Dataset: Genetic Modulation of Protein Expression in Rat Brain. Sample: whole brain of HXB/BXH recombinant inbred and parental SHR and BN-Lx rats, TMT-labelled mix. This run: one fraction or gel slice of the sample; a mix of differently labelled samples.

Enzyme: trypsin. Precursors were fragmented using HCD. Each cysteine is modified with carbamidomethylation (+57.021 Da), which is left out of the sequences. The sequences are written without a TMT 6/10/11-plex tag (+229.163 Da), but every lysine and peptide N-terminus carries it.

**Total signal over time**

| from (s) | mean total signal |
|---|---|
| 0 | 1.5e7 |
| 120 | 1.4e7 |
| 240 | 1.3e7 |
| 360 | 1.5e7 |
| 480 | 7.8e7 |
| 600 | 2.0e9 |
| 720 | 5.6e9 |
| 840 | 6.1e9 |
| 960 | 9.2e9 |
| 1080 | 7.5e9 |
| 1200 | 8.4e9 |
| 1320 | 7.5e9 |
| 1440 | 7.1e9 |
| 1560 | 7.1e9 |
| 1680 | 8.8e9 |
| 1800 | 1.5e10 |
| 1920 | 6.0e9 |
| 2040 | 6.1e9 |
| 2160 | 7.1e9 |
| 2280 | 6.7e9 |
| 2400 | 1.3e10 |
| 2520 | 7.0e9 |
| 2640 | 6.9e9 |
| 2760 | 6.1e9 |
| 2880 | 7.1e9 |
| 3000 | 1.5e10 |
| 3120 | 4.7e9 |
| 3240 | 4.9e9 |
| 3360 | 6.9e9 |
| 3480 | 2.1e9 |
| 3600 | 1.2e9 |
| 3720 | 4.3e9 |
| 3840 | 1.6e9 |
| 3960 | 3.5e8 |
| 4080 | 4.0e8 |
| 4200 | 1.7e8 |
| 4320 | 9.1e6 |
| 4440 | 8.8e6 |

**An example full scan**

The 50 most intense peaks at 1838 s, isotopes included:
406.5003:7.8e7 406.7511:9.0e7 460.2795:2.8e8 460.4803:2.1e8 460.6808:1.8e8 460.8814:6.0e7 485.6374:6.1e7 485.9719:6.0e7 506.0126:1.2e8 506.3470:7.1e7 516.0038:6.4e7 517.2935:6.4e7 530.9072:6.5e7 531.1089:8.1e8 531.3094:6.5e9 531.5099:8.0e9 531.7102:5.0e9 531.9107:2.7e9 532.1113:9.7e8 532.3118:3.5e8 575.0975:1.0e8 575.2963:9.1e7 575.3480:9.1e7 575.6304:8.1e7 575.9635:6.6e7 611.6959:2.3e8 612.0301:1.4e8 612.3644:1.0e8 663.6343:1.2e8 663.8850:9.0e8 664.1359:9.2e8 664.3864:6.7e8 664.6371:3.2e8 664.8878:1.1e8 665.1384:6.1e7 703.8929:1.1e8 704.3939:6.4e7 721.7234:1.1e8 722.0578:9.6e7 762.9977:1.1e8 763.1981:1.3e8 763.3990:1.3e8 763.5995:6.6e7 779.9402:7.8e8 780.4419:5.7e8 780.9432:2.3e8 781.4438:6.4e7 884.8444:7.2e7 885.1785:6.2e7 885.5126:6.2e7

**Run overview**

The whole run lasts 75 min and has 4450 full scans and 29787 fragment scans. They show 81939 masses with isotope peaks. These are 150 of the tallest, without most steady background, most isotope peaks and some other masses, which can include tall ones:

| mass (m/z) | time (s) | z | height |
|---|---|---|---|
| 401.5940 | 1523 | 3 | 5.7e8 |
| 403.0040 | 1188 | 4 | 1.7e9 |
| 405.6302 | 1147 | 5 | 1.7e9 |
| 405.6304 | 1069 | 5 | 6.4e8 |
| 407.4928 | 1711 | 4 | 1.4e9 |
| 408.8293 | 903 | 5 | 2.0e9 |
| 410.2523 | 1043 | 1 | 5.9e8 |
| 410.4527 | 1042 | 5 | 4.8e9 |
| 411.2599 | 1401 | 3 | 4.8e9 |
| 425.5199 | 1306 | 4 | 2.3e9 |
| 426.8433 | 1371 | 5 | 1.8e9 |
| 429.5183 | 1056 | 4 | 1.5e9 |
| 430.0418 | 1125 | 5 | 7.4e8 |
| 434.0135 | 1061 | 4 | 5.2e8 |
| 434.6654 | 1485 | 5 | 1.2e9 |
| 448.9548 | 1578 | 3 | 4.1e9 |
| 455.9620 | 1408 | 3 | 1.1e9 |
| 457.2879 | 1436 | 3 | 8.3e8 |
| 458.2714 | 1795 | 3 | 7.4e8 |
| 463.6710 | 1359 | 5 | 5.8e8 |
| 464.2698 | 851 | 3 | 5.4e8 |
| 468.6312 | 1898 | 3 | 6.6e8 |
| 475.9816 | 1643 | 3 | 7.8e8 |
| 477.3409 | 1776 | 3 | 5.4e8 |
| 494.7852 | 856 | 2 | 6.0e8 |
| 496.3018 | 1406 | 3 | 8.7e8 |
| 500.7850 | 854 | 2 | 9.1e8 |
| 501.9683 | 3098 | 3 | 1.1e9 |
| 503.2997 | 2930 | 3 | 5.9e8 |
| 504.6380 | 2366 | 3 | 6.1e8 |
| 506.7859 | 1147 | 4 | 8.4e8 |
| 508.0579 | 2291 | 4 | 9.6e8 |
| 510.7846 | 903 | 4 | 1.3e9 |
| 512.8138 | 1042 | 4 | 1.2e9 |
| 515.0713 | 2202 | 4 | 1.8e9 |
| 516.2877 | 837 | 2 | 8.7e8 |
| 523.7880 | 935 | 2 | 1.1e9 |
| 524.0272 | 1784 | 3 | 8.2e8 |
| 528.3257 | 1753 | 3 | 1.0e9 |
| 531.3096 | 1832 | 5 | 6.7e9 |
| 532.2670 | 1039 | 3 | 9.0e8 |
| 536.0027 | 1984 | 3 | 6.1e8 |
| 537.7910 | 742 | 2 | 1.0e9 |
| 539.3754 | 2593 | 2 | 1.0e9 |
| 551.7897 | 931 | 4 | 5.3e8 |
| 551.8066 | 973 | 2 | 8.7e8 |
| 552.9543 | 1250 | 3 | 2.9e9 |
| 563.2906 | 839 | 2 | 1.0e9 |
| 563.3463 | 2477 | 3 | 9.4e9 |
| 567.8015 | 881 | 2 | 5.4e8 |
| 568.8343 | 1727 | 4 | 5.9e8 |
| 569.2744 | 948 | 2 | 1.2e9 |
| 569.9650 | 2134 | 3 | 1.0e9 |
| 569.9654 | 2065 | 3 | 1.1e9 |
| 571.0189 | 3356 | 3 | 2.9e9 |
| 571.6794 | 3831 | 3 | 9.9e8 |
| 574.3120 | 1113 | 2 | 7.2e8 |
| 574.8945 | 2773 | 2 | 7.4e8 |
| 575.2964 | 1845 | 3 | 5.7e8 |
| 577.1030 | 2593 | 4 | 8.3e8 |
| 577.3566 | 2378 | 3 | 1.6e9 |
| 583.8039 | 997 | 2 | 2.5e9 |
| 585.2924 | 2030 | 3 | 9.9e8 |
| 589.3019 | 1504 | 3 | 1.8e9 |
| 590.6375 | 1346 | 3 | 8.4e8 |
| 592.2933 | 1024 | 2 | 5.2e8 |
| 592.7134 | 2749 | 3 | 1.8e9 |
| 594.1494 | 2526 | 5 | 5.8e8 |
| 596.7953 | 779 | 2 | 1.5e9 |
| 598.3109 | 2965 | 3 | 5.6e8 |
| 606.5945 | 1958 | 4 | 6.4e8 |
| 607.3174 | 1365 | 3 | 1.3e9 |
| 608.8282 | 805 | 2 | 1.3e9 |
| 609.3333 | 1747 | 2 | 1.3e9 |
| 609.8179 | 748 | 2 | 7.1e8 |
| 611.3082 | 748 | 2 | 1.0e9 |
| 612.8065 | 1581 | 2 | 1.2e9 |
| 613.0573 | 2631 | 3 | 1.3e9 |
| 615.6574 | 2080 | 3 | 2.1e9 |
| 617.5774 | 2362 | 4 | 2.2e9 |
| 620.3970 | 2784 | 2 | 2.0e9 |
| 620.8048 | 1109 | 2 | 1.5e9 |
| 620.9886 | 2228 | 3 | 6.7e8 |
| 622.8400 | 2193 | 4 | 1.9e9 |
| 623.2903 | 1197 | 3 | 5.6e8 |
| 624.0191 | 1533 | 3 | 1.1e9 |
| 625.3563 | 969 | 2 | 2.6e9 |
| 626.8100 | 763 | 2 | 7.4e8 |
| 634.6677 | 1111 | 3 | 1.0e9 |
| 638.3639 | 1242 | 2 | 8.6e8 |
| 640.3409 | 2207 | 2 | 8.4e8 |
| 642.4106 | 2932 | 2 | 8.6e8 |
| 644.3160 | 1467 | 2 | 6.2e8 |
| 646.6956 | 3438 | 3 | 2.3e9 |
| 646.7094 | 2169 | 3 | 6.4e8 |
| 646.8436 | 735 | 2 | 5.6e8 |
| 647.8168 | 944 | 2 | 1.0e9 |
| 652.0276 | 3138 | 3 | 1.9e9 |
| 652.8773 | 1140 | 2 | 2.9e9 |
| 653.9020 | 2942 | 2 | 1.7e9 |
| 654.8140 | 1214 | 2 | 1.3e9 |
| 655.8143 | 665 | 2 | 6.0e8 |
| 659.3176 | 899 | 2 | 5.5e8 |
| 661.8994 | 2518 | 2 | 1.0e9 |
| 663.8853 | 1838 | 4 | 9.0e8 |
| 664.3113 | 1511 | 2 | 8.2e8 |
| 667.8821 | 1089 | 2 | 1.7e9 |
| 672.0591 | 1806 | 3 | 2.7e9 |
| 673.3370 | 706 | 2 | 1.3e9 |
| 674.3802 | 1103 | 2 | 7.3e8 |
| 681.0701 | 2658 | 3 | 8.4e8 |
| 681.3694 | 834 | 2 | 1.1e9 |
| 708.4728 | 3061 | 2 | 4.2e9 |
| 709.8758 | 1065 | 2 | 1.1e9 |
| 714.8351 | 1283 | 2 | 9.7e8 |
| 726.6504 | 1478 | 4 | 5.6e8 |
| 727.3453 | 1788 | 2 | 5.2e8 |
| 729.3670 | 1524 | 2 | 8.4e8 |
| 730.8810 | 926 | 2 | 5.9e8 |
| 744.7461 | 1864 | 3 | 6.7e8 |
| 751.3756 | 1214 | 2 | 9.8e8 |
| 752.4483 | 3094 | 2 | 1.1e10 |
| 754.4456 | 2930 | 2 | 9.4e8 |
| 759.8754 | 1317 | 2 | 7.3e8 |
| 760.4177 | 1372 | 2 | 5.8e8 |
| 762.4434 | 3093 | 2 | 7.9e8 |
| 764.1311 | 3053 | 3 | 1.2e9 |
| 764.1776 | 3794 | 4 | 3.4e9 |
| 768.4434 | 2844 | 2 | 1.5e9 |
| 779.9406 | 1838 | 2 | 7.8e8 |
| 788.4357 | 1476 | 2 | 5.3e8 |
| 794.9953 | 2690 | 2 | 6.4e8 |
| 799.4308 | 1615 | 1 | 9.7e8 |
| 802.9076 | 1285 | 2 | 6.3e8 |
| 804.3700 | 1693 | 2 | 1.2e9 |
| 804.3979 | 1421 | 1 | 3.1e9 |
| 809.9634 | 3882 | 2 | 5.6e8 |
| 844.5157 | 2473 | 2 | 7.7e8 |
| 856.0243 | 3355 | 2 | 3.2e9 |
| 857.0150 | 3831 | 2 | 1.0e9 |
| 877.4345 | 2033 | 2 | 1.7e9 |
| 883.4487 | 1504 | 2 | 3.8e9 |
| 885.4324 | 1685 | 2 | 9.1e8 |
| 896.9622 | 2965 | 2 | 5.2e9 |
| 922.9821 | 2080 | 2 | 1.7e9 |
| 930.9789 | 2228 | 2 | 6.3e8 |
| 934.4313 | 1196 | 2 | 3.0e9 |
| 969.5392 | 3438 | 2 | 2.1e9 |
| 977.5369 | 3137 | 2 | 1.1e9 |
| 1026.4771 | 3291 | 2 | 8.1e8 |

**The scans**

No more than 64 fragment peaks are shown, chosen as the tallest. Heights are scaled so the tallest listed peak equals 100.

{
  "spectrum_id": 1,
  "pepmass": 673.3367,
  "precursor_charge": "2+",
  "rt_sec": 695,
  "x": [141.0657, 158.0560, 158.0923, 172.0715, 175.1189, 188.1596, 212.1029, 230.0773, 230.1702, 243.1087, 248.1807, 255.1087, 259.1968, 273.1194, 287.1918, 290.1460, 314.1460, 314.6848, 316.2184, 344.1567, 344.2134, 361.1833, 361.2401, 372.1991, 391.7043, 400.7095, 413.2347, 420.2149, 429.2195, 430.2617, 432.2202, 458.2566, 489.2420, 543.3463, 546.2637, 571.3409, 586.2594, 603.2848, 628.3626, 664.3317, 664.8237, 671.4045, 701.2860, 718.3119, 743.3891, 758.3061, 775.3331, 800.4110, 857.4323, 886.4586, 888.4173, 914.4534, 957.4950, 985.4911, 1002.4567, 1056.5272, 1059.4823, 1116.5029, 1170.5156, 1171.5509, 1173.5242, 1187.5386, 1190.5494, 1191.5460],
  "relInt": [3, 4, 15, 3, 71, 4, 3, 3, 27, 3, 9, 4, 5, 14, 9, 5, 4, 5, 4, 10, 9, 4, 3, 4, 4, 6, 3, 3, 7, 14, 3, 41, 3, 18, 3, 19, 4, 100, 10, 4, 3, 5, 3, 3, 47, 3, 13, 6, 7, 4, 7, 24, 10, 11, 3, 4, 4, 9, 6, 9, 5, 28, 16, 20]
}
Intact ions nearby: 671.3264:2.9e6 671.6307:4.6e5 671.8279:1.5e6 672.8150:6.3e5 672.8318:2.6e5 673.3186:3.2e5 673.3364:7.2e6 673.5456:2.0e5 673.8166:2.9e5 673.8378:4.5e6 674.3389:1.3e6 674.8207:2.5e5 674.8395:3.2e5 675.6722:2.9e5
Annotation: y(1) +R 175.1189 | y(2) +D 290.1460 | y(3) +A 361.1833 | y(4) +A 432.2202 | y(5) +G 489.2420 | y(6) +G 546.2637 | y(7) +G 603.2848 | y(8) +D 718.3119 | y(9) +G 775.3331 | y(10) +I 888.4173 | y(11) +N 1002.4567 | y(12) +G 1059.4823 | b(1) +G 287.1918 | b(2) +G 344.2134 | b(3) +N 458.2566 | b(4) +I 571.3409 | b(5) +G 628.3626 | b(6) +D 743.3891 | b(7) +G 800.4110 | b(8) +G 857.4323 | b(9) +G 914.4534 | b(10) +A 985.4911 | b(11) +A 1056.5272 | b(12) +D 1171.5509 | y(1)-NH3 158.0923 | y(2)-NH3 273.1194 | y(3)-NH3 344.1567 | y(7)-NH3 586.2594 | y(8)-NH3 701.2860 | y(9)-NH3 758.3061 | a(1) 259.1968 | a(2) 316.2184 | a(3) 430.2617 | a(4) 543.3463 | a(9) 886.4586 | a(10) 957.4950 | precursor-H2O(2+) 664.3317 | precursor-NH3(2+) 664.8237 | int. GN 172.0715 | int. GDG 230.0773 | int. GGGA 243.1087 | whole tag 230.1702
ID: GGNIGDGGGAADR, probability 99%

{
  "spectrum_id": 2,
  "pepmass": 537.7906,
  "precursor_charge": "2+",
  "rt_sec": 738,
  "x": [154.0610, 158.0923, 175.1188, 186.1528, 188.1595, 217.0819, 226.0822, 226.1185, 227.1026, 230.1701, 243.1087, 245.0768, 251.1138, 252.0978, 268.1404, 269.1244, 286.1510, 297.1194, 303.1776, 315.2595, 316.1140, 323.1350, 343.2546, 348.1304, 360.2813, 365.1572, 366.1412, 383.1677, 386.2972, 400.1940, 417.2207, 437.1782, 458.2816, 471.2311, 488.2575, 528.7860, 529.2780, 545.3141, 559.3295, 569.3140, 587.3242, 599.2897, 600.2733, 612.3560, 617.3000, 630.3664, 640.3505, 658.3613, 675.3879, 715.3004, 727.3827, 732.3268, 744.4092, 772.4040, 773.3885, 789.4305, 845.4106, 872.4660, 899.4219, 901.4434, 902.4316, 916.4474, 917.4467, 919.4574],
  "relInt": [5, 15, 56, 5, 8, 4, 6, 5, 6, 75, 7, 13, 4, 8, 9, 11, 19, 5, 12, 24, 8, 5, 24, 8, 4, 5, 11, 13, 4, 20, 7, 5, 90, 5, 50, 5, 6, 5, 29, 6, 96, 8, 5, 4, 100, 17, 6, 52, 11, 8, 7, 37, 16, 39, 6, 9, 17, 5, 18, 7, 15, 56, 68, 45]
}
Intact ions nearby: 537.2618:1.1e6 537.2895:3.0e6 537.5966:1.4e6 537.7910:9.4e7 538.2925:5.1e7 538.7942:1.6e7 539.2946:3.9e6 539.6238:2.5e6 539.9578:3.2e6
Annotation: y(1) +R 175.1188 | y(2) +Q 303.1776 | y(3) +N 417.2207 | y(4) +A 488.2575 | y(5) +E 617.3000 | y(6) +D 732.3268 | b(1) +I 343.2546 | b(2) +D 458.2816 | b(3) +E 587.3242 | b(4) +A 658.3613 | b(5) +N 772.4040 | y(1)-NH3 158.0923 | y(2)-NH3 286.1510 | y(3)-NH3 400.1940 | y(4)-NH3 471.2311 | y(5)-H2O 599.2897 | y(5)-NH3 600.2733 | y(6)-NH3 715.3004 | b(3)-H2O 569.3140 | b(4)-H2O 640.3505 | a(1) 315.2595 | a(3) 559.3295 | a(4) 630.3664 | a(5) 744.4092 | precursor-H2O(2+) 528.7860 | precursor-NH3(2+) 529.2780 | int. DE-CO 217.0819 | int. NQ 243.1087 | int. DE 245.0768 | int. DEA 316.1140 | whole tag 230.1701
ID: IDEANQR, probability 99%

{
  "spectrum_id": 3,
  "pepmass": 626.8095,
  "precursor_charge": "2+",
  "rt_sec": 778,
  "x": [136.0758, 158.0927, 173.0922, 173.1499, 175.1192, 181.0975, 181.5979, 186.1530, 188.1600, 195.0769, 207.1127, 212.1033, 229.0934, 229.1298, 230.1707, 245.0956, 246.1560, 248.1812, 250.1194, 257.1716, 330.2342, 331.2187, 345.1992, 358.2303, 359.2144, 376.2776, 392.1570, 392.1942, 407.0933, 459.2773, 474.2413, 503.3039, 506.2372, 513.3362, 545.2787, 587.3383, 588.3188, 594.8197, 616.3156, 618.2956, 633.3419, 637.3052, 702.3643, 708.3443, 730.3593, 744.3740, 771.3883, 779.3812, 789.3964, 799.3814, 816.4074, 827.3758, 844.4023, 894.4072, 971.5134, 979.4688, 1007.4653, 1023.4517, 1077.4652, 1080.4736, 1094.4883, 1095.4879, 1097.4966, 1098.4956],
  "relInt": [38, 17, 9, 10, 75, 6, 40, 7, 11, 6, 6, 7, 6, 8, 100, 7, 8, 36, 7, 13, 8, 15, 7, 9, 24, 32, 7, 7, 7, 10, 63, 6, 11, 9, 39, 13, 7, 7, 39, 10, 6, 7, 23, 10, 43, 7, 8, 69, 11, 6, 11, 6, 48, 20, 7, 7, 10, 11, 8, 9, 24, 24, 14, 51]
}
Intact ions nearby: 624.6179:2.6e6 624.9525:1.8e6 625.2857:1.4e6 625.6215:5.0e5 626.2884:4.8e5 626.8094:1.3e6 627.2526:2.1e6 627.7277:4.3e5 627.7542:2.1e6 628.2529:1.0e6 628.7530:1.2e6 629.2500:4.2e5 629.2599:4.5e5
Annotation: y(1) +R 175.1192 | y(2) +A 246.1560 | y(5) +NNY 637.3052 | y(6) +A 708.3443 | y(7) +A 779.3812 | y(8) +D 894.4072 | b(1) +E 359.2144 | b(2) +D 474.2413 | b(3) +A 545.2787 | b(4) +A 616.3156 | b(5) +N 730.3593 | b(6) +N 844.4023 | b(7) +Y 1007.4653 | y(1)-NH3 158.0927 | y(2)-NH3 229.1298 | y(3)-NH3 392.1942 | y(4)-NH3 506.2372 | b(6)-NH3 827.3758 | a(1) 331.2187 | a(4) 588.3188 | a(5) 702.3643 | a(6) 816.4074 | a(7) 979.4688 | precursor-NH3(2+) 618.2956 | int. NN 229.0934 | int. NNY 392.1570 | imm Y 136.0758 | whole tag 230.1707
ID: EDAANNYAR, probability 99%

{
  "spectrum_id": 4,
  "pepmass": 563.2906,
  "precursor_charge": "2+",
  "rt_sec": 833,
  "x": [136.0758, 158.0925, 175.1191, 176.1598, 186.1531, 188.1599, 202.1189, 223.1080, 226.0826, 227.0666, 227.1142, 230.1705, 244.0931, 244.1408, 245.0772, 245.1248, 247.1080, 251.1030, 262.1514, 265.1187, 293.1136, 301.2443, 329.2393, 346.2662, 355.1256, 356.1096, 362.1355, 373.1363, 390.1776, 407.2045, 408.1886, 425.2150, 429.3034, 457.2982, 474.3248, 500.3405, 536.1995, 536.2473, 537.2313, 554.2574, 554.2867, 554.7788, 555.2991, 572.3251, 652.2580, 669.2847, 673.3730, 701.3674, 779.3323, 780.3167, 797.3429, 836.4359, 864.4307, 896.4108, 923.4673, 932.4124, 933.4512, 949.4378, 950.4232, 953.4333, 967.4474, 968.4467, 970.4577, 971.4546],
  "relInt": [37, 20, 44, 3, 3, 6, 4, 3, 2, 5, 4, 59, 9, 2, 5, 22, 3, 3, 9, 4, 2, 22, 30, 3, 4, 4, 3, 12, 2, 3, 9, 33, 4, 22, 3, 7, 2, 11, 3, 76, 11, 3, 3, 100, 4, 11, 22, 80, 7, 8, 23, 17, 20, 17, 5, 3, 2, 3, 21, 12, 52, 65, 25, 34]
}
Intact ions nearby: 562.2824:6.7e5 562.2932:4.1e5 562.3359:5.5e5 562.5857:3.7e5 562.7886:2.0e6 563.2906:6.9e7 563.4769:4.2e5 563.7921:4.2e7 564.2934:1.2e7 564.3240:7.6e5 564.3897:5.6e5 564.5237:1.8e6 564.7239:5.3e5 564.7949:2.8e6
Annotation: y(1) +R 175.1191 | y(2) +S 262.1514 | y(3) +Y 425.2150 | y(4) +E 554.2574 | y(5) +D 669.2847 | y(6) +Q 797.3429 | b(1) +V 329.2393 | b(2) +Q 457.2982 | b(3) +D 572.3251 | b(4) +E 701.3674 | b(5) +Y 864.4307 | y(1)-NH3 158.0925 | y(2)-H2O 244.1408 | y(2)-NH3 245.1248 | y(3)-H2O 407.2045 | y(3)-NH3 408.1886 | y(4)-H2O 536.2473 | y(4)-NH3 537.2313 | y(5)-NH3 652.2580 | y(6)-H2O 779.3323 | y(6)-NH3 780.3167 | b(3)-NH3 555.2991 | b(6)-H2O 933.4512 | a(1) 301.2443 | a(2) 429.3034 | a(4) 673.3730 | a(5) 836.4359 | precursor-H2O(2+) 554.2867 | precursor-NH3(2+) 554.7788 | int. YS-CO 223.1080 | int. DE-H2O 227.0666 | int. QD 244.0931 | int. DE 245.0772 | int. YS 251.1030 | int. EY-CO 265.1187 | int. EY 293.1136 | int. QDE-H2O 355.1256 | int. QDE 373.1363 | int. QDEY 536.1995 | imm Y 136.0758 | whole tag 230.1705
ID: VQDEYSR, probability 99%

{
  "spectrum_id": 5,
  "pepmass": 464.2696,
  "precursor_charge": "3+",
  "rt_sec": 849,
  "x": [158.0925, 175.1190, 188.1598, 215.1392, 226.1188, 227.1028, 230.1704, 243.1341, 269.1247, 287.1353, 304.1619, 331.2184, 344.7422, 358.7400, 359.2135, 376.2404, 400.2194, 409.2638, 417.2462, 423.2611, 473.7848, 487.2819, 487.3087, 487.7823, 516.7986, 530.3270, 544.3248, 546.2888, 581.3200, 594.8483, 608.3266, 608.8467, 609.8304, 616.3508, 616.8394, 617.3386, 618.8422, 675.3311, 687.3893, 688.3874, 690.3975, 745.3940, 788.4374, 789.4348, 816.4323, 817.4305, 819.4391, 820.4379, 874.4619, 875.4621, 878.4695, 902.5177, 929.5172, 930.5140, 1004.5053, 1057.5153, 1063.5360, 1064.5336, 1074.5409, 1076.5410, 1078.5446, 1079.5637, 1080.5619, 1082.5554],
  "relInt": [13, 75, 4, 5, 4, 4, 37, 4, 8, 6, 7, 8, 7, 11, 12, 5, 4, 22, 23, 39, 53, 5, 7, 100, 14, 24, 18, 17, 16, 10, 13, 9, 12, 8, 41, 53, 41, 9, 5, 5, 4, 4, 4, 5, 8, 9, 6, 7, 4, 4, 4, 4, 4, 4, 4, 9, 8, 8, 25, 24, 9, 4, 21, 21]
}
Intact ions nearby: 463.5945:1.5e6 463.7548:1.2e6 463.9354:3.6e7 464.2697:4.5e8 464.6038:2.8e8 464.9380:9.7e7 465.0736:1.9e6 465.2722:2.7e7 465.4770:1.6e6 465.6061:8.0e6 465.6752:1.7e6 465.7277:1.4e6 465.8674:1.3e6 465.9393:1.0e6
Annotation: y(1) +R 175.1190 | y(2) +E 304.1619 | y(3) +L 417.2462 | y(4) +E 546.2888 | y(5) +E 675.3311 | y(6)(2+) +K 516.7986 | b(1) +E 359.2135 | b(2)(2+) +K 358.7400 | b(3)(2+) +E 423.2611 | b(4)(2+) +E 487.7823 | b(5)(2+) +L 544.3248 | b(6)(2+) +E 608.8467 | y(1)-NH3 158.0925 | y(2)-NH3 287.1353 | y(3)-NH3 400.2194 | a(1) 331.2184 | int. KEE 616.3508 | whole tag 230.1704
ID: EKEELER, probability 99%

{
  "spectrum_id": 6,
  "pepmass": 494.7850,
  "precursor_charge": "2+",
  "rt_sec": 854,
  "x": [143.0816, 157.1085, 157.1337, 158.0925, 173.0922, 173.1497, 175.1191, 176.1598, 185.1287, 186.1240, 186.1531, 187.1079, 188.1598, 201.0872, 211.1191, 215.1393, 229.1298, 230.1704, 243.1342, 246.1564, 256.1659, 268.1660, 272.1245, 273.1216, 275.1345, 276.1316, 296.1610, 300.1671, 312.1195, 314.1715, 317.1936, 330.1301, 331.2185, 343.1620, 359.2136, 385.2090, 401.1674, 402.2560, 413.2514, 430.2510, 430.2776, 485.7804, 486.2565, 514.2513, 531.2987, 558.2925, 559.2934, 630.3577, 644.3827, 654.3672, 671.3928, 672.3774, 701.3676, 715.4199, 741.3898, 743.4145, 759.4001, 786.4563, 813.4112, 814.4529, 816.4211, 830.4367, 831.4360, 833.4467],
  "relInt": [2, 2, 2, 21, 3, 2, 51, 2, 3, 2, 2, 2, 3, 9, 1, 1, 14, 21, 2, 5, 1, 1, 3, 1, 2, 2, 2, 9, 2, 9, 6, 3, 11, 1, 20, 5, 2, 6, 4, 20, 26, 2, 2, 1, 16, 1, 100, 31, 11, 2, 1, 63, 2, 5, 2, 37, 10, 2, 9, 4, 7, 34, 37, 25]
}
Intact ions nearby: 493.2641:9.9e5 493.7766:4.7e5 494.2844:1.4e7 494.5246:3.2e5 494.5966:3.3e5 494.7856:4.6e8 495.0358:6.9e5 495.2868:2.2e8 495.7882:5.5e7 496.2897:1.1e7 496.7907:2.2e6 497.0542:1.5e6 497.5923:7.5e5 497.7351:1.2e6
Annotation: y(1) +R 175.1191 | y(2) +A 246.1564 | y(3) +A 317.1936 | y(4) +L 430.2776 | y(6) +AE 630.3577 | b(1) +E 359.2136 | b(2) +A 430.2510 | b(3) +E 559.2934 | b(4) +L 672.3774 | b(5) +A 743.4145 | b(6) +A 814.4529 | y(1)-H2O 157.1085 | y(1)-NH3 158.0925 | y(2)-NH3 229.1298 | y(3)-NH3 300.1671 | y(4)-NH3 413.2514 | b(4)-H2O 654.3672 | a(1) 331.2185 | a(2) 402.2560 | a(3) 531.2987 | a(4) 644.3827 | a(5) 715.4199 | a(6) 786.4563 | precursor-H2O(2+) 485.7804 | int. AA 143.0816 | int. LA-CO 157.1337 | int. AE-CO 173.0922 | int. LA 185.1287 | int. AE 201.0872 | int. EL-CO 215.1393 | int. EL 243.1342 | int. LAA 256.1659 | int. AEL-H2O 296.1610 | int. AEL 314.1715 | int. AELA 385.2090 | whole tag 230.1704
ID: EAELAAR, probability 98%

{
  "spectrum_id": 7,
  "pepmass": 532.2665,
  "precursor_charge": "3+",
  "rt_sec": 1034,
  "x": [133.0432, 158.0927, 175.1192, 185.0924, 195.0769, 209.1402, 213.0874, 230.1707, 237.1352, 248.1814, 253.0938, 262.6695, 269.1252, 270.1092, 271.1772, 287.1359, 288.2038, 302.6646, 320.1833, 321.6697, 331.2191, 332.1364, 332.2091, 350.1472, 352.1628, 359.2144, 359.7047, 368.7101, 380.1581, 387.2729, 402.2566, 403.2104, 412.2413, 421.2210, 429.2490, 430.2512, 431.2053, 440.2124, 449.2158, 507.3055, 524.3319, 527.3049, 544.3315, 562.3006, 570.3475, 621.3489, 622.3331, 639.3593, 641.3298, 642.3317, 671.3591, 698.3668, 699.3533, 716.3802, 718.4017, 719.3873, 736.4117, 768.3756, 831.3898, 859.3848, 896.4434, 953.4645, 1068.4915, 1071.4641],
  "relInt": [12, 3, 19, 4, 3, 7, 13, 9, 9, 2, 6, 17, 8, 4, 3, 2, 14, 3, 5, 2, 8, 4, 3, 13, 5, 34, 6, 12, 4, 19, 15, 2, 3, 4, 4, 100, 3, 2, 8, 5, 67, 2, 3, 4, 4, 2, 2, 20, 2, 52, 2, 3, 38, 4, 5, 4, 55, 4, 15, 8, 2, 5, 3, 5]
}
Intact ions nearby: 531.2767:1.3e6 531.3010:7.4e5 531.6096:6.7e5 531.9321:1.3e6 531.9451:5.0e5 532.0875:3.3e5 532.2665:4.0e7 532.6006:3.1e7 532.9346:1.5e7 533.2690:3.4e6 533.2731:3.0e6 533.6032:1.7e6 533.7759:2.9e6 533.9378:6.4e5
Annotation: y(1) +R 175.1192 | y(2) +L 288.2038 | y(3) +V 387.2729 | y(4) +H 524.3319 | y(4)(2+) 262.6695 | y(5) +D 639.3593 | y(5)(2+) 320.1833 | y(6) +P 736.4117 | y(6)(2+) 368.7101 | y(7) +C 896.4434 | y(8) +G 953.4645 | y(9) +D 1068.4915 | b(1) +E 359.2144 | b(2) +A 430.2512 | b(3) +P 527.3049 | b(4) +D 642.3317 | b(5) +G 699.3533 | b(6) +C 859.3848 | b(8) +PD 1071.4641 | y(1)-NH3 158.0927 | y(2)-NH3 271.1772 | y(4)-NH3 507.3055 | y(5)-H2O 621.3489 | y(5)-NH3 622.3331 | y(6)-H2O 718.4017 | y(6)-NH3 719.3873 | y(6)-H2O(2+) 359.7047 | y(7)-NH3(2+) 440.2124 | b(2)-H2O 412.2413 | a(1) 331.2191 | a(2) 402.2566 | a(5) 671.3591 | a(6) 831.3898 | int. PD-CO 185.0924 | int. HV-CO 209.1402 | int. PD 213.0874 | int. HV 237.1352 | int. DH 253.0938 | int. PDG 270.1092 | int. PDH 350.1472 | int. DHV 352.1628 | int. PDHV 449.2158 | int. PDHVL 562.3006 | imm C(cam) 133.0432 | whole tag 230.1707
ID: EAPDGCPDHVLR, probability 99%

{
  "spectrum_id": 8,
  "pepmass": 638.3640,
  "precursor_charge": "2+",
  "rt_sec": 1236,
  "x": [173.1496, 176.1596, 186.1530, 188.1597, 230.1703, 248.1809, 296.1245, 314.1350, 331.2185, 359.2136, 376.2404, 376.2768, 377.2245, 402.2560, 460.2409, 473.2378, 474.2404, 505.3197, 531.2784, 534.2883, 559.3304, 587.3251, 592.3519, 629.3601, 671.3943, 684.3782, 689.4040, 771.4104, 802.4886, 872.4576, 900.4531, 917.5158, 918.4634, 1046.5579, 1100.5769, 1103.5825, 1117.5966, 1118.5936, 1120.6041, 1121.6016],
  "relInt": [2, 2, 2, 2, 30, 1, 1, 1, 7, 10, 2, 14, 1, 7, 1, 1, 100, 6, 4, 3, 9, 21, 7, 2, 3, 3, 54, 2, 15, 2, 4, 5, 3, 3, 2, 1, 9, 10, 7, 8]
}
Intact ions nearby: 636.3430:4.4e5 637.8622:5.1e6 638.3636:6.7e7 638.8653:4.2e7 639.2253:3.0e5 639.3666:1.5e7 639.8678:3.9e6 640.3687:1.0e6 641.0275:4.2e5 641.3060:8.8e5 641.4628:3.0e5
Annotation: y(1) +K 376.2768 | y(2) +E 505.3197 | y(3) +S 592.3519 | y(4) +P 689.4040 | y(5) +I 802.4886 | y(6) +D 917.5158 | b(1) +E 359.2136 | b(2) +D 474.2404 | b(3) +I 587.3251 | b(4) +P 684.3782 | b(5) +S 771.4104 | b(6) +E 900.4531 | y(4)-H2O 671.3943 | a(1) 331.2185 | a(3) 559.3304 | a(6) 872.4576 | precursor-H2O(2+) 629.3601 | int. PSE-H2O 296.1245 | int. PSE 314.1350 | whole tag 230.1703
ID: EDIPSEK, probability 99%

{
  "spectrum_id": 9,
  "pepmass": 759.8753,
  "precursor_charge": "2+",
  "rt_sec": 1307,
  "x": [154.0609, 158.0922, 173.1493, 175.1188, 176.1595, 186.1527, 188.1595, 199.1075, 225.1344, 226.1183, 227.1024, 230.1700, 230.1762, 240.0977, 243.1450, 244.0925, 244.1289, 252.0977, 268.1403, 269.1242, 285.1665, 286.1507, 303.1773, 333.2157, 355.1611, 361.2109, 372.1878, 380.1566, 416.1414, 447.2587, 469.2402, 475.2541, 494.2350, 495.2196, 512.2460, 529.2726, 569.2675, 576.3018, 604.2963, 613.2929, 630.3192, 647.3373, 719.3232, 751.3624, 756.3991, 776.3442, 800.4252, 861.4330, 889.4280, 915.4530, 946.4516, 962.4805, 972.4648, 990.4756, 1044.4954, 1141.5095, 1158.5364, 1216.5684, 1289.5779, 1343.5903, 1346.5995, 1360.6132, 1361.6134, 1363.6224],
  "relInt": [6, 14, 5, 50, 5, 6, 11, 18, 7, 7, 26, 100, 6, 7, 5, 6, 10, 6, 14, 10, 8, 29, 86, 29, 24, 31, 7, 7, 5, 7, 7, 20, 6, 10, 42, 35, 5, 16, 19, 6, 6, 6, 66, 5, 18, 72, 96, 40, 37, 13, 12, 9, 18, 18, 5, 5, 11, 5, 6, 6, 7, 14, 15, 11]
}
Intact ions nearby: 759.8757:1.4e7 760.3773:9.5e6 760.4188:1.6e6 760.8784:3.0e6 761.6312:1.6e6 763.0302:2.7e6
Annotation: y(1) +R 175.1188 | y(2) +Q 303.1773 | y(4) +PE 529.2726 | y(5) +T 630.3192 | y(7) +GL 800.4252 | y(8) +D 915.4530 | y(9) +E 1044.4954 | y(10) +N 1158.5364 | b(1) +M 361.2109 | b(2) +N 475.2541 | b(3) +E 604.2963 | b(4) +D 719.3232 | b(5) +G 776.3442 | b(6) +L 889.4280 | b(7) +T 990.4756 | b(9) +PE 1216.5684 | y(1)-NH3 158.0922 | y(2)-H2O 285.1665 | y(2)-NH3 286.1507 | y(4)-NH3 512.2460 | y(5)-NH3 613.2929 | y(10)-NH3 1141.5095 | b(7)-H2O 972.4648 | a(1) 333.2157 | a(2) 447.2587 | a(3) 576.3018 | a(6) 861.4330 | a(7) 962.4805 | precursor-NH3(2+) 751.3624 | int. TP 199.1075 | int. PE 227.1024 | int. NE 244.0925 | int. PEQ 355.1611 | int. NEDG 416.1414 | whole tag 230.1700
ID: MNEDGLTPEQR, probability 99%

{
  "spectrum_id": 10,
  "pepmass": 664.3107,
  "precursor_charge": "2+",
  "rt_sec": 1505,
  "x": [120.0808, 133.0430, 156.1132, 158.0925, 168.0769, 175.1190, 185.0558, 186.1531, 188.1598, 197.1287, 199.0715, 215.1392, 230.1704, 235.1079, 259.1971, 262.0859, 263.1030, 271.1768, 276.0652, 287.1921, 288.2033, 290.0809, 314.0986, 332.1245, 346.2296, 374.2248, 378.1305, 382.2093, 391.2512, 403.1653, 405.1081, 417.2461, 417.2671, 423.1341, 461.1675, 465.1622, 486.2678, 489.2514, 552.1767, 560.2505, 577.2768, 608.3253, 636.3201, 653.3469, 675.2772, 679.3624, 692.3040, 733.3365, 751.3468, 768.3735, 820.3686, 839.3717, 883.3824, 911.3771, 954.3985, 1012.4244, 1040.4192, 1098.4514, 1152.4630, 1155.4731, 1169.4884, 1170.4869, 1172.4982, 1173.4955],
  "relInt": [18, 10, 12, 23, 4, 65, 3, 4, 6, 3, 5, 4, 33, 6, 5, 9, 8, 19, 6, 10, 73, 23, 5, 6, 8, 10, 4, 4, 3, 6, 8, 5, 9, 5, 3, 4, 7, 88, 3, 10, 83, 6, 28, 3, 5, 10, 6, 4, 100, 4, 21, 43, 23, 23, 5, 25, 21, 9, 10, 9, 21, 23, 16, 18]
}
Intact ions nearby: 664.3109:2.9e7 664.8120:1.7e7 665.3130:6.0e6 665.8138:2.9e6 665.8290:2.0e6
Annotation: y(1) +R 175.1190 | y(2) +L 288.2033 | y(3) +E 417.2461 | y(4) +C 577.2768 | y(5) +D 692.3040 | y(6) +F 839.3717 | y(7) +D 954.3985 | b(1) +G 287.1921 | b(2) +S 374.2248 | b(3) +D 489.2514 | b(4) +F 636.3201 | b(5) +D 751.3468 | b(6) +C 911.3771 | b(7) +E 1040.4192 | y(1)-NH3 158.0925 | y(2)-NH3 271.1768 | y(4)-NH3 560.2505 | y(5)-NH3 675.2772 | b(5)-H2O 733.3365 | a(1) 259.1971 | a(2) 346.2296 | a(4) 608.3253 | a(6) 883.3824 | a(7) 1012.4244 | int. DF-CO 235.1079 | int. CE-CO 262.0859 | int. DF 263.1030 | int. DC 276.0652 | int. CE 290.0809 | int. DFD 378.1305 | int. CEL 403.1653 | int. DCE 405.1081 | int. FDC 423.1341 | int. SDFD 465.1622 | int. FDCE 552.1767 | imm F 120.0808 | imm C(cam) 133.0430 | whole tag 230.1704
ID: GSDFDCELR, probability 99%

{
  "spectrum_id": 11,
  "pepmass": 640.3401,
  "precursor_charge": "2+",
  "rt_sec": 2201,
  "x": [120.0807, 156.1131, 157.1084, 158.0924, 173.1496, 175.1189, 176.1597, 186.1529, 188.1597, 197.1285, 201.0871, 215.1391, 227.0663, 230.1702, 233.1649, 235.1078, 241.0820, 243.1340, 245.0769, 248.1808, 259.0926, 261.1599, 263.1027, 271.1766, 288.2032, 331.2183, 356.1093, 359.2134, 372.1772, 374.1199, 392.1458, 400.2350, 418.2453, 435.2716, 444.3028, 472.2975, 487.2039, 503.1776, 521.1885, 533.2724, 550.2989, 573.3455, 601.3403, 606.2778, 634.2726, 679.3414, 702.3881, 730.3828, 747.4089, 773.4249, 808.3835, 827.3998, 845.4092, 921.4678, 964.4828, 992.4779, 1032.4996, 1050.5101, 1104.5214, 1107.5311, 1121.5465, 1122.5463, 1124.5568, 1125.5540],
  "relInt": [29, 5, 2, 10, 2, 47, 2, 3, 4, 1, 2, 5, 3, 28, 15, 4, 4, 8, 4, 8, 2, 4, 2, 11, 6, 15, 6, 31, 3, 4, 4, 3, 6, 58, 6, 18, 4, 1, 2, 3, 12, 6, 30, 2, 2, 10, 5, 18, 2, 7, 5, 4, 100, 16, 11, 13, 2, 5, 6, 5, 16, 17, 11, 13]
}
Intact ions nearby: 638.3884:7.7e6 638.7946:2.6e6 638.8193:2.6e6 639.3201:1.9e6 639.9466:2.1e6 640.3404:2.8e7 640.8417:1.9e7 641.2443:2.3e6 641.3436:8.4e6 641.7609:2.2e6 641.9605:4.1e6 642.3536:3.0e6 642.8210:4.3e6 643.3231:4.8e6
Annotation: y(1) +R 175.1189 | y(2) +I 288.2032 | y(3) +F 435.2716 | y(4) +D 550.2989 | y(5) +E 679.3414 | y(6) +E 808.3835 | y(7) +L 921.4678 | b(1) +E 359.2134 | b(2) +L 472.2975 | b(3) +E 601.3403 | b(4) +E 730.3828 | b(5) +D 845.4092 | b(6) +F 992.4779 | y(1)-H2O 157.1084 | y(1)-NH3 158.0924 | y(2)-NH3 271.1766 | y(3)-NH3 418.2453 | y(4)-NH3 533.2724 | b(5)-H2O 827.3998 | a(1) 331.2183 | a(2) 444.3028 | a(3) 573.3455 | a(4) 702.3881 | a(6) 964.4828 | int. LE-CO 215.1391 | int. ED-H2O 227.0663 | int. FI-CO 233.1649 | int. DF-CO 235.1078 | int. EE-H2O 241.0820 | int. LE 243.1340 | int. ED 245.0769 | int. EE 259.0926 | int. FI 261.1599 | int. DF 263.1027 | int. EED-H2O 356.1093 | int. LEE 372.1772 | int. EED 374.1199 | int. EDF 392.1458 | int. LEED 487.2039 | int. EEDF 521.1885 | imm F 120.0807 | whole tag 230.1702
ID: ELEEDFIR, probability 99%

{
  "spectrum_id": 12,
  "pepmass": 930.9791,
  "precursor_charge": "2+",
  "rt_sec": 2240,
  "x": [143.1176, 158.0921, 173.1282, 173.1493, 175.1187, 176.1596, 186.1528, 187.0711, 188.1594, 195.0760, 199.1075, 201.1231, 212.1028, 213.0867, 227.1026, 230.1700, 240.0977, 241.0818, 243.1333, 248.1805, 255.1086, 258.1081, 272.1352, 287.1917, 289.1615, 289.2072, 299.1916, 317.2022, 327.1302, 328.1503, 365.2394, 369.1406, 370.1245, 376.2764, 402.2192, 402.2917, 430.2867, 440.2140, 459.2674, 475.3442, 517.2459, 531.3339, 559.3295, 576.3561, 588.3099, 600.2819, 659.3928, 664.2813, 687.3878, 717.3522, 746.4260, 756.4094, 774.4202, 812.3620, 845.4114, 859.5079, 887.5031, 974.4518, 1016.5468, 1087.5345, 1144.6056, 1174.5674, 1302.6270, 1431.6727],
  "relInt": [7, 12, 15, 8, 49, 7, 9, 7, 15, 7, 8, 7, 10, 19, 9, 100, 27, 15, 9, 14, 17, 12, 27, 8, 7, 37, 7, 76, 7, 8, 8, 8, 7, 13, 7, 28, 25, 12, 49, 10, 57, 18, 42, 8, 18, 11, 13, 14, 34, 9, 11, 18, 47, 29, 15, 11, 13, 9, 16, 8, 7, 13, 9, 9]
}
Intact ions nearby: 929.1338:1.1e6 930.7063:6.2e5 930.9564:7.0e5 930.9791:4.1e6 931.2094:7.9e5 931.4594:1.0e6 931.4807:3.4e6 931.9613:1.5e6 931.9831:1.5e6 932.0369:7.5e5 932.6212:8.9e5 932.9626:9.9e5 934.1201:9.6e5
Annotation: y(1) +R 175.1187 | y(2) +N 289.1615 | y(4) +GL 459.2674 | y(5) +E 588.3099 | y(6) +E 717.3522 | y(7) +Q 845.4114 | y(8) +E 974.4518 | y(9) +I 1087.5345 | y(10) +S 1174.5674 | y(11) +Q 1302.6270 | y(12) +E 1431.6727 | b(1) +S 317.2022 | b(2) +I 430.2867 | b(3) +E 559.3295 | b(4) +Q 687.3878 | b(5) +S 774.4202 | b(6) +I 887.5031 | b(7) +E 1016.5468 | b(8) +Q 1144.6056 | y(1)-NH3 158.0921 | y(2)-NH3 272.1352 | b(5)-H2O 756.4094 | a(1) 289.2072 | a(2) 402.2917 | a(3) 531.3339 | a(4) 659.3928 | a(5) 746.4260 | a(6) 859.5079 | int. SI-CO 173.1282 | int. EG 187.0711 | int. SI 201.1231 | int. EQ-H2O 240.0977 | int. IE 243.1333 | int. EQ 258.1081 | whole tag 230.1700
ID: SIEQSIEQEEGLNR, probability 99%

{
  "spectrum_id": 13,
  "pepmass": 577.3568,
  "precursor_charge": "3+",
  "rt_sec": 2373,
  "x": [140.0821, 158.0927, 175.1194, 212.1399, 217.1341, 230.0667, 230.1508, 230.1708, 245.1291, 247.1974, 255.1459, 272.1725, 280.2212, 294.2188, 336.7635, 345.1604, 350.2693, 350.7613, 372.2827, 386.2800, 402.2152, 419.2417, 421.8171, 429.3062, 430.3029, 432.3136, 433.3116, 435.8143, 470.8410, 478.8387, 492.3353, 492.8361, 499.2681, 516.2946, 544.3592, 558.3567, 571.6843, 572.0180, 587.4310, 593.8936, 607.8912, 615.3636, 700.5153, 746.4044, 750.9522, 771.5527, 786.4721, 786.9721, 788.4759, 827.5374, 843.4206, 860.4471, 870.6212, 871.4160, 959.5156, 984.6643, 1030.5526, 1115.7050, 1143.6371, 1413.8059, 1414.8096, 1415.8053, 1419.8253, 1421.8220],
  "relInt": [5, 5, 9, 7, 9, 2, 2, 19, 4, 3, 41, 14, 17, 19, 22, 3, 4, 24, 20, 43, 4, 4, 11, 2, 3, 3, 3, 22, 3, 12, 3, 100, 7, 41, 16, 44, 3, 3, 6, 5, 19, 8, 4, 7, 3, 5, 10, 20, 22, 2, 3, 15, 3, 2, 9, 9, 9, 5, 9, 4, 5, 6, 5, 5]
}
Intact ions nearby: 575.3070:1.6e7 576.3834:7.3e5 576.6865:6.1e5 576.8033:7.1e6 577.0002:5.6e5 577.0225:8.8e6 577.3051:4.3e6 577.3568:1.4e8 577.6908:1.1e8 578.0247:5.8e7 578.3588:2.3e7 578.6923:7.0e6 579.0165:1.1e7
Annotation: y(1) +R 175.1194 | y(2) +P 272.1725 | y(3) +F 419.2417 | y(4) +P 516.2946 | y(5) +V 615.3636 | y(6) +M 746.4044 | y(7) +N 860.4471 | y(8) +V 959.5156 | y(9) +A 1030.5526 | y(10) +L 1143.6371 | b(1) +K 587.4310 | b(1)(2+) 294.2188 | b(2) +L 700.5153 | b(2)(2+) 350.7613 | b(3) +A 771.5527 | b(3)(2+) 386.2800 | b(4) +V 870.6212 | b(4)(2+) 435.8143 | b(5) +N 984.6643 | b(5)(2+) 492.8361 | b(6) +M 1115.7050 | b(6)(2+) 558.3567 | b(7)(2+) +V 607.8912 | y(1)-NH3 158.0927 | y(2)-NH3 255.1459 | y(3)-NH3 402.2152 | y(4)-NH3 499.2681 | y(7)-NH3 843.4206 | precursor-NH3(3+) 571.6843 | int. PF-CO 217.1341 | int. PF 245.1291 | int. VNM 345.1604 | whole tag 230.1708 | precursor-NH3(3+) M+1 572.0180
ID: KLAVNMVPFPR, probability 99%

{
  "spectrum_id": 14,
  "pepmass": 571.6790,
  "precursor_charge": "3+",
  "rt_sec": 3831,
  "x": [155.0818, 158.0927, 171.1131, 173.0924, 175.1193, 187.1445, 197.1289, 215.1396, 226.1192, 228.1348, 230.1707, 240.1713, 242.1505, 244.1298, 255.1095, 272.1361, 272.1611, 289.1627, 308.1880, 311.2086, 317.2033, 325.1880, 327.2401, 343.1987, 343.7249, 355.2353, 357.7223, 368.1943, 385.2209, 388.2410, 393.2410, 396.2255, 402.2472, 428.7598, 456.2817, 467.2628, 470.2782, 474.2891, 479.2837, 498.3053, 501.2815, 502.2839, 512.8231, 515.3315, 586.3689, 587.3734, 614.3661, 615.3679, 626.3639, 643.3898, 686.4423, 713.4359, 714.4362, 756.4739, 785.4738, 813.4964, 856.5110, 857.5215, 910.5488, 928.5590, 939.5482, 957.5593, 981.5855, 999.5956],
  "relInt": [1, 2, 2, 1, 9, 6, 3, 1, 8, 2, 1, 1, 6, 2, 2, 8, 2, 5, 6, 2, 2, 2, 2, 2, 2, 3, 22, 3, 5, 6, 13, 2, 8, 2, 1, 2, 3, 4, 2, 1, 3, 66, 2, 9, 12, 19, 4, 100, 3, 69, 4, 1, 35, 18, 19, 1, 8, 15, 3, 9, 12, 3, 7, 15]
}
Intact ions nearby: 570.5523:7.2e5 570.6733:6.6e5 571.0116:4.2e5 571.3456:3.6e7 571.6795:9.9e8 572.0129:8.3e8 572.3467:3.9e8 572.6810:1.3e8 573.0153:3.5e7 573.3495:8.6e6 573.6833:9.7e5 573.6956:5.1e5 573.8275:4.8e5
Annotation: y(1) +R 175.1193 | y(2) +N 289.1627 | y(3) +L 402.2472 | y(4) +I 515.3315 | y(5) +A 586.3689 | y(6) +G 643.3898 | y(7) +L 756.4739 | y(8) +T 857.5215 | y(9) +A 928.5590 | y(10) +A 999.5956 | b(1) +S 317.2033 | b(2) +A 388.2410 | b(3) +N 502.2839 | b(4) +L 615.3679 | b(5) +V 714.4362 | b(6) +A 785.4738 | b(7) +A 856.5110 | b(8) +T 957.5593 | y(1)-NH3 158.0927 | y(2)-NH3 272.1361 | y(3)-NH3 385.2209 | y(4)-NH3 498.3053 | y(6)-NH3 626.3639 | y(9)-H2O 910.5488 | y(10)-H2O 981.5855 | b(8)-H2O 939.5482 | a(3) 474.2891 | a(4) 587.3734 | a(5) 686.4423 | int. AT-H2O 155.0818 | int. VA 171.1131 | int. AT 173.0924 | int. TL-CO 187.1445 | int. TL-H2O 197.1289 | int. TL 215.1396 | int. AAT-H2O 226.1192 | int. NL 228.1348 | int. VAA 242.1505 | int. AAT 244.1298 | int. TLG 272.1611 | int. VAAT 343.1987 | int. LVAA 355.2353 | whole tag 230.1707
ID: SANLVAATLGAILNR, probability 99%

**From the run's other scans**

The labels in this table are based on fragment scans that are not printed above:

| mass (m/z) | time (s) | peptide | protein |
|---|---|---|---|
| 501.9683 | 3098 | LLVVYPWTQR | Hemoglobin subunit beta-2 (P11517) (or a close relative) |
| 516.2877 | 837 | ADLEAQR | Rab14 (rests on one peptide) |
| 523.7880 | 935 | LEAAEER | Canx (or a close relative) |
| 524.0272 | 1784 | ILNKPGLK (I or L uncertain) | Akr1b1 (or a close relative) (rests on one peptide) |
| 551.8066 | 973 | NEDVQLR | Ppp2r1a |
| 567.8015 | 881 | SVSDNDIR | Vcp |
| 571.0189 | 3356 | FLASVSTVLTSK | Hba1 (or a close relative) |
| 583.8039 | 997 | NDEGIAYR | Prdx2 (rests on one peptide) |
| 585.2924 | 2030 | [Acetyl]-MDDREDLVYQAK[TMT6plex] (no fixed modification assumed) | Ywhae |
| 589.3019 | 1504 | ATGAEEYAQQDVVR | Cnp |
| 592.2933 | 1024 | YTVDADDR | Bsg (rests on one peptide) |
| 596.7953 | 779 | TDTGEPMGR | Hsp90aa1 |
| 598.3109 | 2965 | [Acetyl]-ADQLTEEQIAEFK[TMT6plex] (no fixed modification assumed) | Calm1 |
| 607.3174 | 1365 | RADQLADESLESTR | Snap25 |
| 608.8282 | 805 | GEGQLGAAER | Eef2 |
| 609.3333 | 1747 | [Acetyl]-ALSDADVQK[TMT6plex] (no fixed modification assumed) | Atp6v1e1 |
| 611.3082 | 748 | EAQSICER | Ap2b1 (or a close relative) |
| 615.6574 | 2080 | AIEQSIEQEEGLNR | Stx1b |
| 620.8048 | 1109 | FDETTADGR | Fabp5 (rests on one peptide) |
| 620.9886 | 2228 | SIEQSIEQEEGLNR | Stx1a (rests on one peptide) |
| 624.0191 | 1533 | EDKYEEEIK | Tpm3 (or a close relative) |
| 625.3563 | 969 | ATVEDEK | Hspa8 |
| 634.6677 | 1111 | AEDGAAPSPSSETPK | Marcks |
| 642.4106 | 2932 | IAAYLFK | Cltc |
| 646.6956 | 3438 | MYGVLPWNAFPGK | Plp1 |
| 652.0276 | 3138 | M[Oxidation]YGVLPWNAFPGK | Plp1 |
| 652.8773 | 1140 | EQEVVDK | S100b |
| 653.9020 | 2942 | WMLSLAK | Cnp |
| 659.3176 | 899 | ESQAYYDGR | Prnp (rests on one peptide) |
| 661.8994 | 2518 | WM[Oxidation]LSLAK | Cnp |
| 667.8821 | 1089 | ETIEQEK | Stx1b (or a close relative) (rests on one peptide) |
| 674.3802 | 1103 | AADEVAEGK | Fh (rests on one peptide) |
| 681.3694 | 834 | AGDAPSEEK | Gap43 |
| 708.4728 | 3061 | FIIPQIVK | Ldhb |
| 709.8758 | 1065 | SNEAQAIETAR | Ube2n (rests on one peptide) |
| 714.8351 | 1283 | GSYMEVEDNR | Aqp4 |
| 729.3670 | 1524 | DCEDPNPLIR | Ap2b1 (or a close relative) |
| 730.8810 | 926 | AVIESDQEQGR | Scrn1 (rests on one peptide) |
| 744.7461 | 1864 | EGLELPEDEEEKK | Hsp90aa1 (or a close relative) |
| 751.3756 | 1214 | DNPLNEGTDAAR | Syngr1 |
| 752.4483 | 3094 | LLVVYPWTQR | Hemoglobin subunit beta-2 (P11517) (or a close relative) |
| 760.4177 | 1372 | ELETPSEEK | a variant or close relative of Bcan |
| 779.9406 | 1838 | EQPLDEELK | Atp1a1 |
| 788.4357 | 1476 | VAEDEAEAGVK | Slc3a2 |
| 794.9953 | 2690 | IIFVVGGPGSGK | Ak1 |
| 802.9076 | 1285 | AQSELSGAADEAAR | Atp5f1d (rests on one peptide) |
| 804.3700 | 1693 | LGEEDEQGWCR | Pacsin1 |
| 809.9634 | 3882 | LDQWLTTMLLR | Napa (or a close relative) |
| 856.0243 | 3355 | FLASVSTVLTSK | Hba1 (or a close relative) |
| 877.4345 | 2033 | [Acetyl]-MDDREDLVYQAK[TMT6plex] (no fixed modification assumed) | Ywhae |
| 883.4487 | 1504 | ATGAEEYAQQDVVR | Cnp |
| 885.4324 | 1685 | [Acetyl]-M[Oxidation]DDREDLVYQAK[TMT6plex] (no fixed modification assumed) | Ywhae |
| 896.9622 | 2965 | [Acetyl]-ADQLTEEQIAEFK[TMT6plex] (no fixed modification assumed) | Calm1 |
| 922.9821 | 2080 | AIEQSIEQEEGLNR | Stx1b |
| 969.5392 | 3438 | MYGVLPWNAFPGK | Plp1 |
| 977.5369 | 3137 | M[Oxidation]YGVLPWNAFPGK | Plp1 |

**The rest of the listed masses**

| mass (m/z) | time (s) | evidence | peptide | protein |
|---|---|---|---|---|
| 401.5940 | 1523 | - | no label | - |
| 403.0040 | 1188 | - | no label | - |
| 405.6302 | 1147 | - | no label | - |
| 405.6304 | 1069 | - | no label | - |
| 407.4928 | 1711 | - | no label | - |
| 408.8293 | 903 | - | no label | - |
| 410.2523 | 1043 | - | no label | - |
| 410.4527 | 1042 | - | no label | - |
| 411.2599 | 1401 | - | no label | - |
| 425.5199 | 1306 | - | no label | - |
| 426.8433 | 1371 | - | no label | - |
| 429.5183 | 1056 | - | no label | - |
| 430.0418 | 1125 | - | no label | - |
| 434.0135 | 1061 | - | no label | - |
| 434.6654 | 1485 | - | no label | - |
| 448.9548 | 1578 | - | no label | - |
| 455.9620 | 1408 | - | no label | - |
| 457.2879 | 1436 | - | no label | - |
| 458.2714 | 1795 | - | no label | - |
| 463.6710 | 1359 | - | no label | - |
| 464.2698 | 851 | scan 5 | EKEELER | Cadps |
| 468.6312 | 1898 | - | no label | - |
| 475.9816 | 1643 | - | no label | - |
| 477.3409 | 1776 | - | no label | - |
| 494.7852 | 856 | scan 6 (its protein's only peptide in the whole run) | EAELAAR | Ndrg2 (rests on one peptide) |
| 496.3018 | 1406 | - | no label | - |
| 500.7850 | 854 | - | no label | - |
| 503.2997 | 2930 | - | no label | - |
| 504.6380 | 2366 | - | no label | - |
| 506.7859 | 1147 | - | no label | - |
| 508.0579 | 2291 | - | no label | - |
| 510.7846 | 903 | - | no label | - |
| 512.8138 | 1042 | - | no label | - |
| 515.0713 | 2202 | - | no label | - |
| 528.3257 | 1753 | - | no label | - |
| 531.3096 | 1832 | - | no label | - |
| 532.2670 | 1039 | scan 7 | EAPDGCPDHVLR | Ncdn |
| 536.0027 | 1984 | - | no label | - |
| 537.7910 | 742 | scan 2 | IDEANQR | Snap25 |
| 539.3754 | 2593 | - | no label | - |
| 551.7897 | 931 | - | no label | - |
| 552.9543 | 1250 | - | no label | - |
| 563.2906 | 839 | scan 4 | VQDEYSR | Sv2a |
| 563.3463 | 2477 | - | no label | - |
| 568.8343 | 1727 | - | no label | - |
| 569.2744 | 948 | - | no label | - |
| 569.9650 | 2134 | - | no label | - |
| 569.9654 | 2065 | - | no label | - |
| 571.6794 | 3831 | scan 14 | SANLVAATLGAILNR | Hk1 |
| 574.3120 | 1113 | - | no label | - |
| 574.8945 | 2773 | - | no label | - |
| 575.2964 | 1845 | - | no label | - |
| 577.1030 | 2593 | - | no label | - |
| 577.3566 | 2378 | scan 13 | KLAVNMVPFPR | Tubb5 (or a close relative) |
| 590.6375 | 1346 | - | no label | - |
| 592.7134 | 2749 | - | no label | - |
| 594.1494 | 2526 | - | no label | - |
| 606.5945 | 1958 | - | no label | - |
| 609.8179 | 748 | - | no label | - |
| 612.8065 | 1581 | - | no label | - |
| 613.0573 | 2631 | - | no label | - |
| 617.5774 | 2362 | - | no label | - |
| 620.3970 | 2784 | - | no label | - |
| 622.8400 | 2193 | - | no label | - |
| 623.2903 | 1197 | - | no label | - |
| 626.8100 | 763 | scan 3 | EDAANNYAR | Tuba1a (or a close relative) |
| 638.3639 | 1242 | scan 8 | EDIPSEK | Pea15 |
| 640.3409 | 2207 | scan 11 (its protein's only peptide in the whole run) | ELEEDFIR | Cotl1 (rests on one peptide) |
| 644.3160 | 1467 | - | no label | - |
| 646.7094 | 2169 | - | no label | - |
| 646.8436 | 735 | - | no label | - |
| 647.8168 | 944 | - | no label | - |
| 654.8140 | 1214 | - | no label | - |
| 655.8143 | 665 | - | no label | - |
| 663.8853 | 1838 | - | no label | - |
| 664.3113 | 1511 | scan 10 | GSDFDCELR | Hnrnpk |
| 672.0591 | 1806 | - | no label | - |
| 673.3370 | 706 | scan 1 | GGNIGDGGGAADR | Vcp |
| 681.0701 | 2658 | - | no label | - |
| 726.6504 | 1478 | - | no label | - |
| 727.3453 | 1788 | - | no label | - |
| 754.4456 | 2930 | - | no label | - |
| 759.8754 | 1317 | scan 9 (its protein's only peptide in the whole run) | MNEDGLTPEQR | Vsnl1 (rests on one peptide) |
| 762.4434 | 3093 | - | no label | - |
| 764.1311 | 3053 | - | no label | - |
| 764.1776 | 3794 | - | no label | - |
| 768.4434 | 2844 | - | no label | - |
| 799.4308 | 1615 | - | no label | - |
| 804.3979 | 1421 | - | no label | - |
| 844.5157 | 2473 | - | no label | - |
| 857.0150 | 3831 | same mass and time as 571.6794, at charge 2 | SANLVAATLGAILNR | Hk1 |
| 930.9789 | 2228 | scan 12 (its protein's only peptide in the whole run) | SIEQSIEQEEGLNR | Stx1a (rests on one peptide) |
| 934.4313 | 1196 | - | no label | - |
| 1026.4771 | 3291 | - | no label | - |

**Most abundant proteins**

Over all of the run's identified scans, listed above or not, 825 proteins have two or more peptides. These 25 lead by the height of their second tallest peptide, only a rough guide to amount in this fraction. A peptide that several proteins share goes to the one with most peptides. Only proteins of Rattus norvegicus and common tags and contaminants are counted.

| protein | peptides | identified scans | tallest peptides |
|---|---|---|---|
| 2',3'-cyclic-nucleotide 3'-phosphodiesterase (Cnp, P13233) | 5 | 24 | 3.8e9 1.7e9 1.6e8 |
| Synaptosomal-associated protein 25 (Snap25, P60881) | 4 | 7 | 1.3e9 1.0e9 5.9e7 |
| Aquaporin-4 (Aqp4, P47863) | 2 | 16 | 1.3e9 9.7e8 |
| AP-2 complex subunit beta (Ap2b1, P62944) (or a close relative) | 3 | 5 | 1.0e9 8.4e8 3.1e7 |
| Heat shock protein HSP 90-alpha (Hsp90aa1, P82995) | 8 | 21 | 1.5e9 6.7e8 6.7e7 |
| Transitional endoplasmic reticulum ATPase (Vcp, P46462) | 6 | 14 | 1.3e9 5.4e8 1.1e7 |
| Microtubule-associated protein 1A (Map1a, P34926) | 16 | 22 | 5.1e8 4.8e8 3.9e8 |
| Myelin proteolipid protein (Plp1, P60203) | 4 | 52 | 2.3e9 4.5e8 1.1e7 |
| Plasma membrane calcium-transporting ATPase 2 (Atp2b2, P11506) | 8 | 11 | 4.3e8 3.9e8 2.3e8 |
| Brevican core protein (Bcan, P55068) | 3 | 5 | 5.8e8 3.8e8 8.6e7 |
| Syntaxin-binding protein 1 (Stxbp1, P61765) | 5 | 18 | 4.1e8 3.5e8 3.6e7 |
| Tubulin beta-5 chain (Tubb5, P69897) | 8 | 27 | 1.6e9 3.0e8 1.6e7 |
| Spectrin beta chain (Sptbn1, A6JQC5) | 9 | 12 | 4.0e8 2.6e8 2.1e8 |
| Endoplasmin (Hsp90b1, Q66HD0) | 4 | 6 | 3.9e8 2.6e8 8.3e7 |
| Rap1 GTPase-GDP dissociation stimulator 1 (Rap1gds1, A0A0G2K1D2) | 2 | 7 | 3.0e8 2.3e8 |
| Spectrin beta chain, non-erythrocytic 2 (Sptbn2, Q9QWN8) | 4 | 4 | 3.4e8 2.2e8 1.6e8 |
| Clathrin heavy chain 1 (Cltc, P11442) | 9 | 13 | 8.6e8 2.1e8 4.9e7 |
| Actin, cytoplasmic 1 (Actb, P60711) | 3 | 13 | 6.9e9 2.1e8 1.6e8 |
| Neural cell adhesion molecule 2 (Ncam2, Q6RKB3) | 2 | 2 | 2.3e8 2.1e8 |
| Cytoplasmic dynein 1 heavy chain 1 (Dync1h1, P38650) | 11 | 11 | 3.6e8 2.0e8 1.3e8 |
| Dynactin subunit 1 (Dctn1, P28023) | 7 | 8 | 1.9e8 1.9e8 2.4e7 |
| T-complex protein 1 subunit theta (Cct8, D4ACB8) | 2 | 5 | 2.1e8 1.9e8 |
| Sodium/potassium-transporting ATPase subunit alpha-2 (Atp1a2, P06686) | 4 | 7 | 2.6e8 1.8e8 3.4e6 |
| Tropomyosin alpha-4 chain (Tpm4, P09495) | 2 | 2 | 1.9e8 1.8e8 |
| Paralemmin-1 (Palm, Q920Q0) | 4 | 11 | 2.7e8 1.7e8 1.1e8 |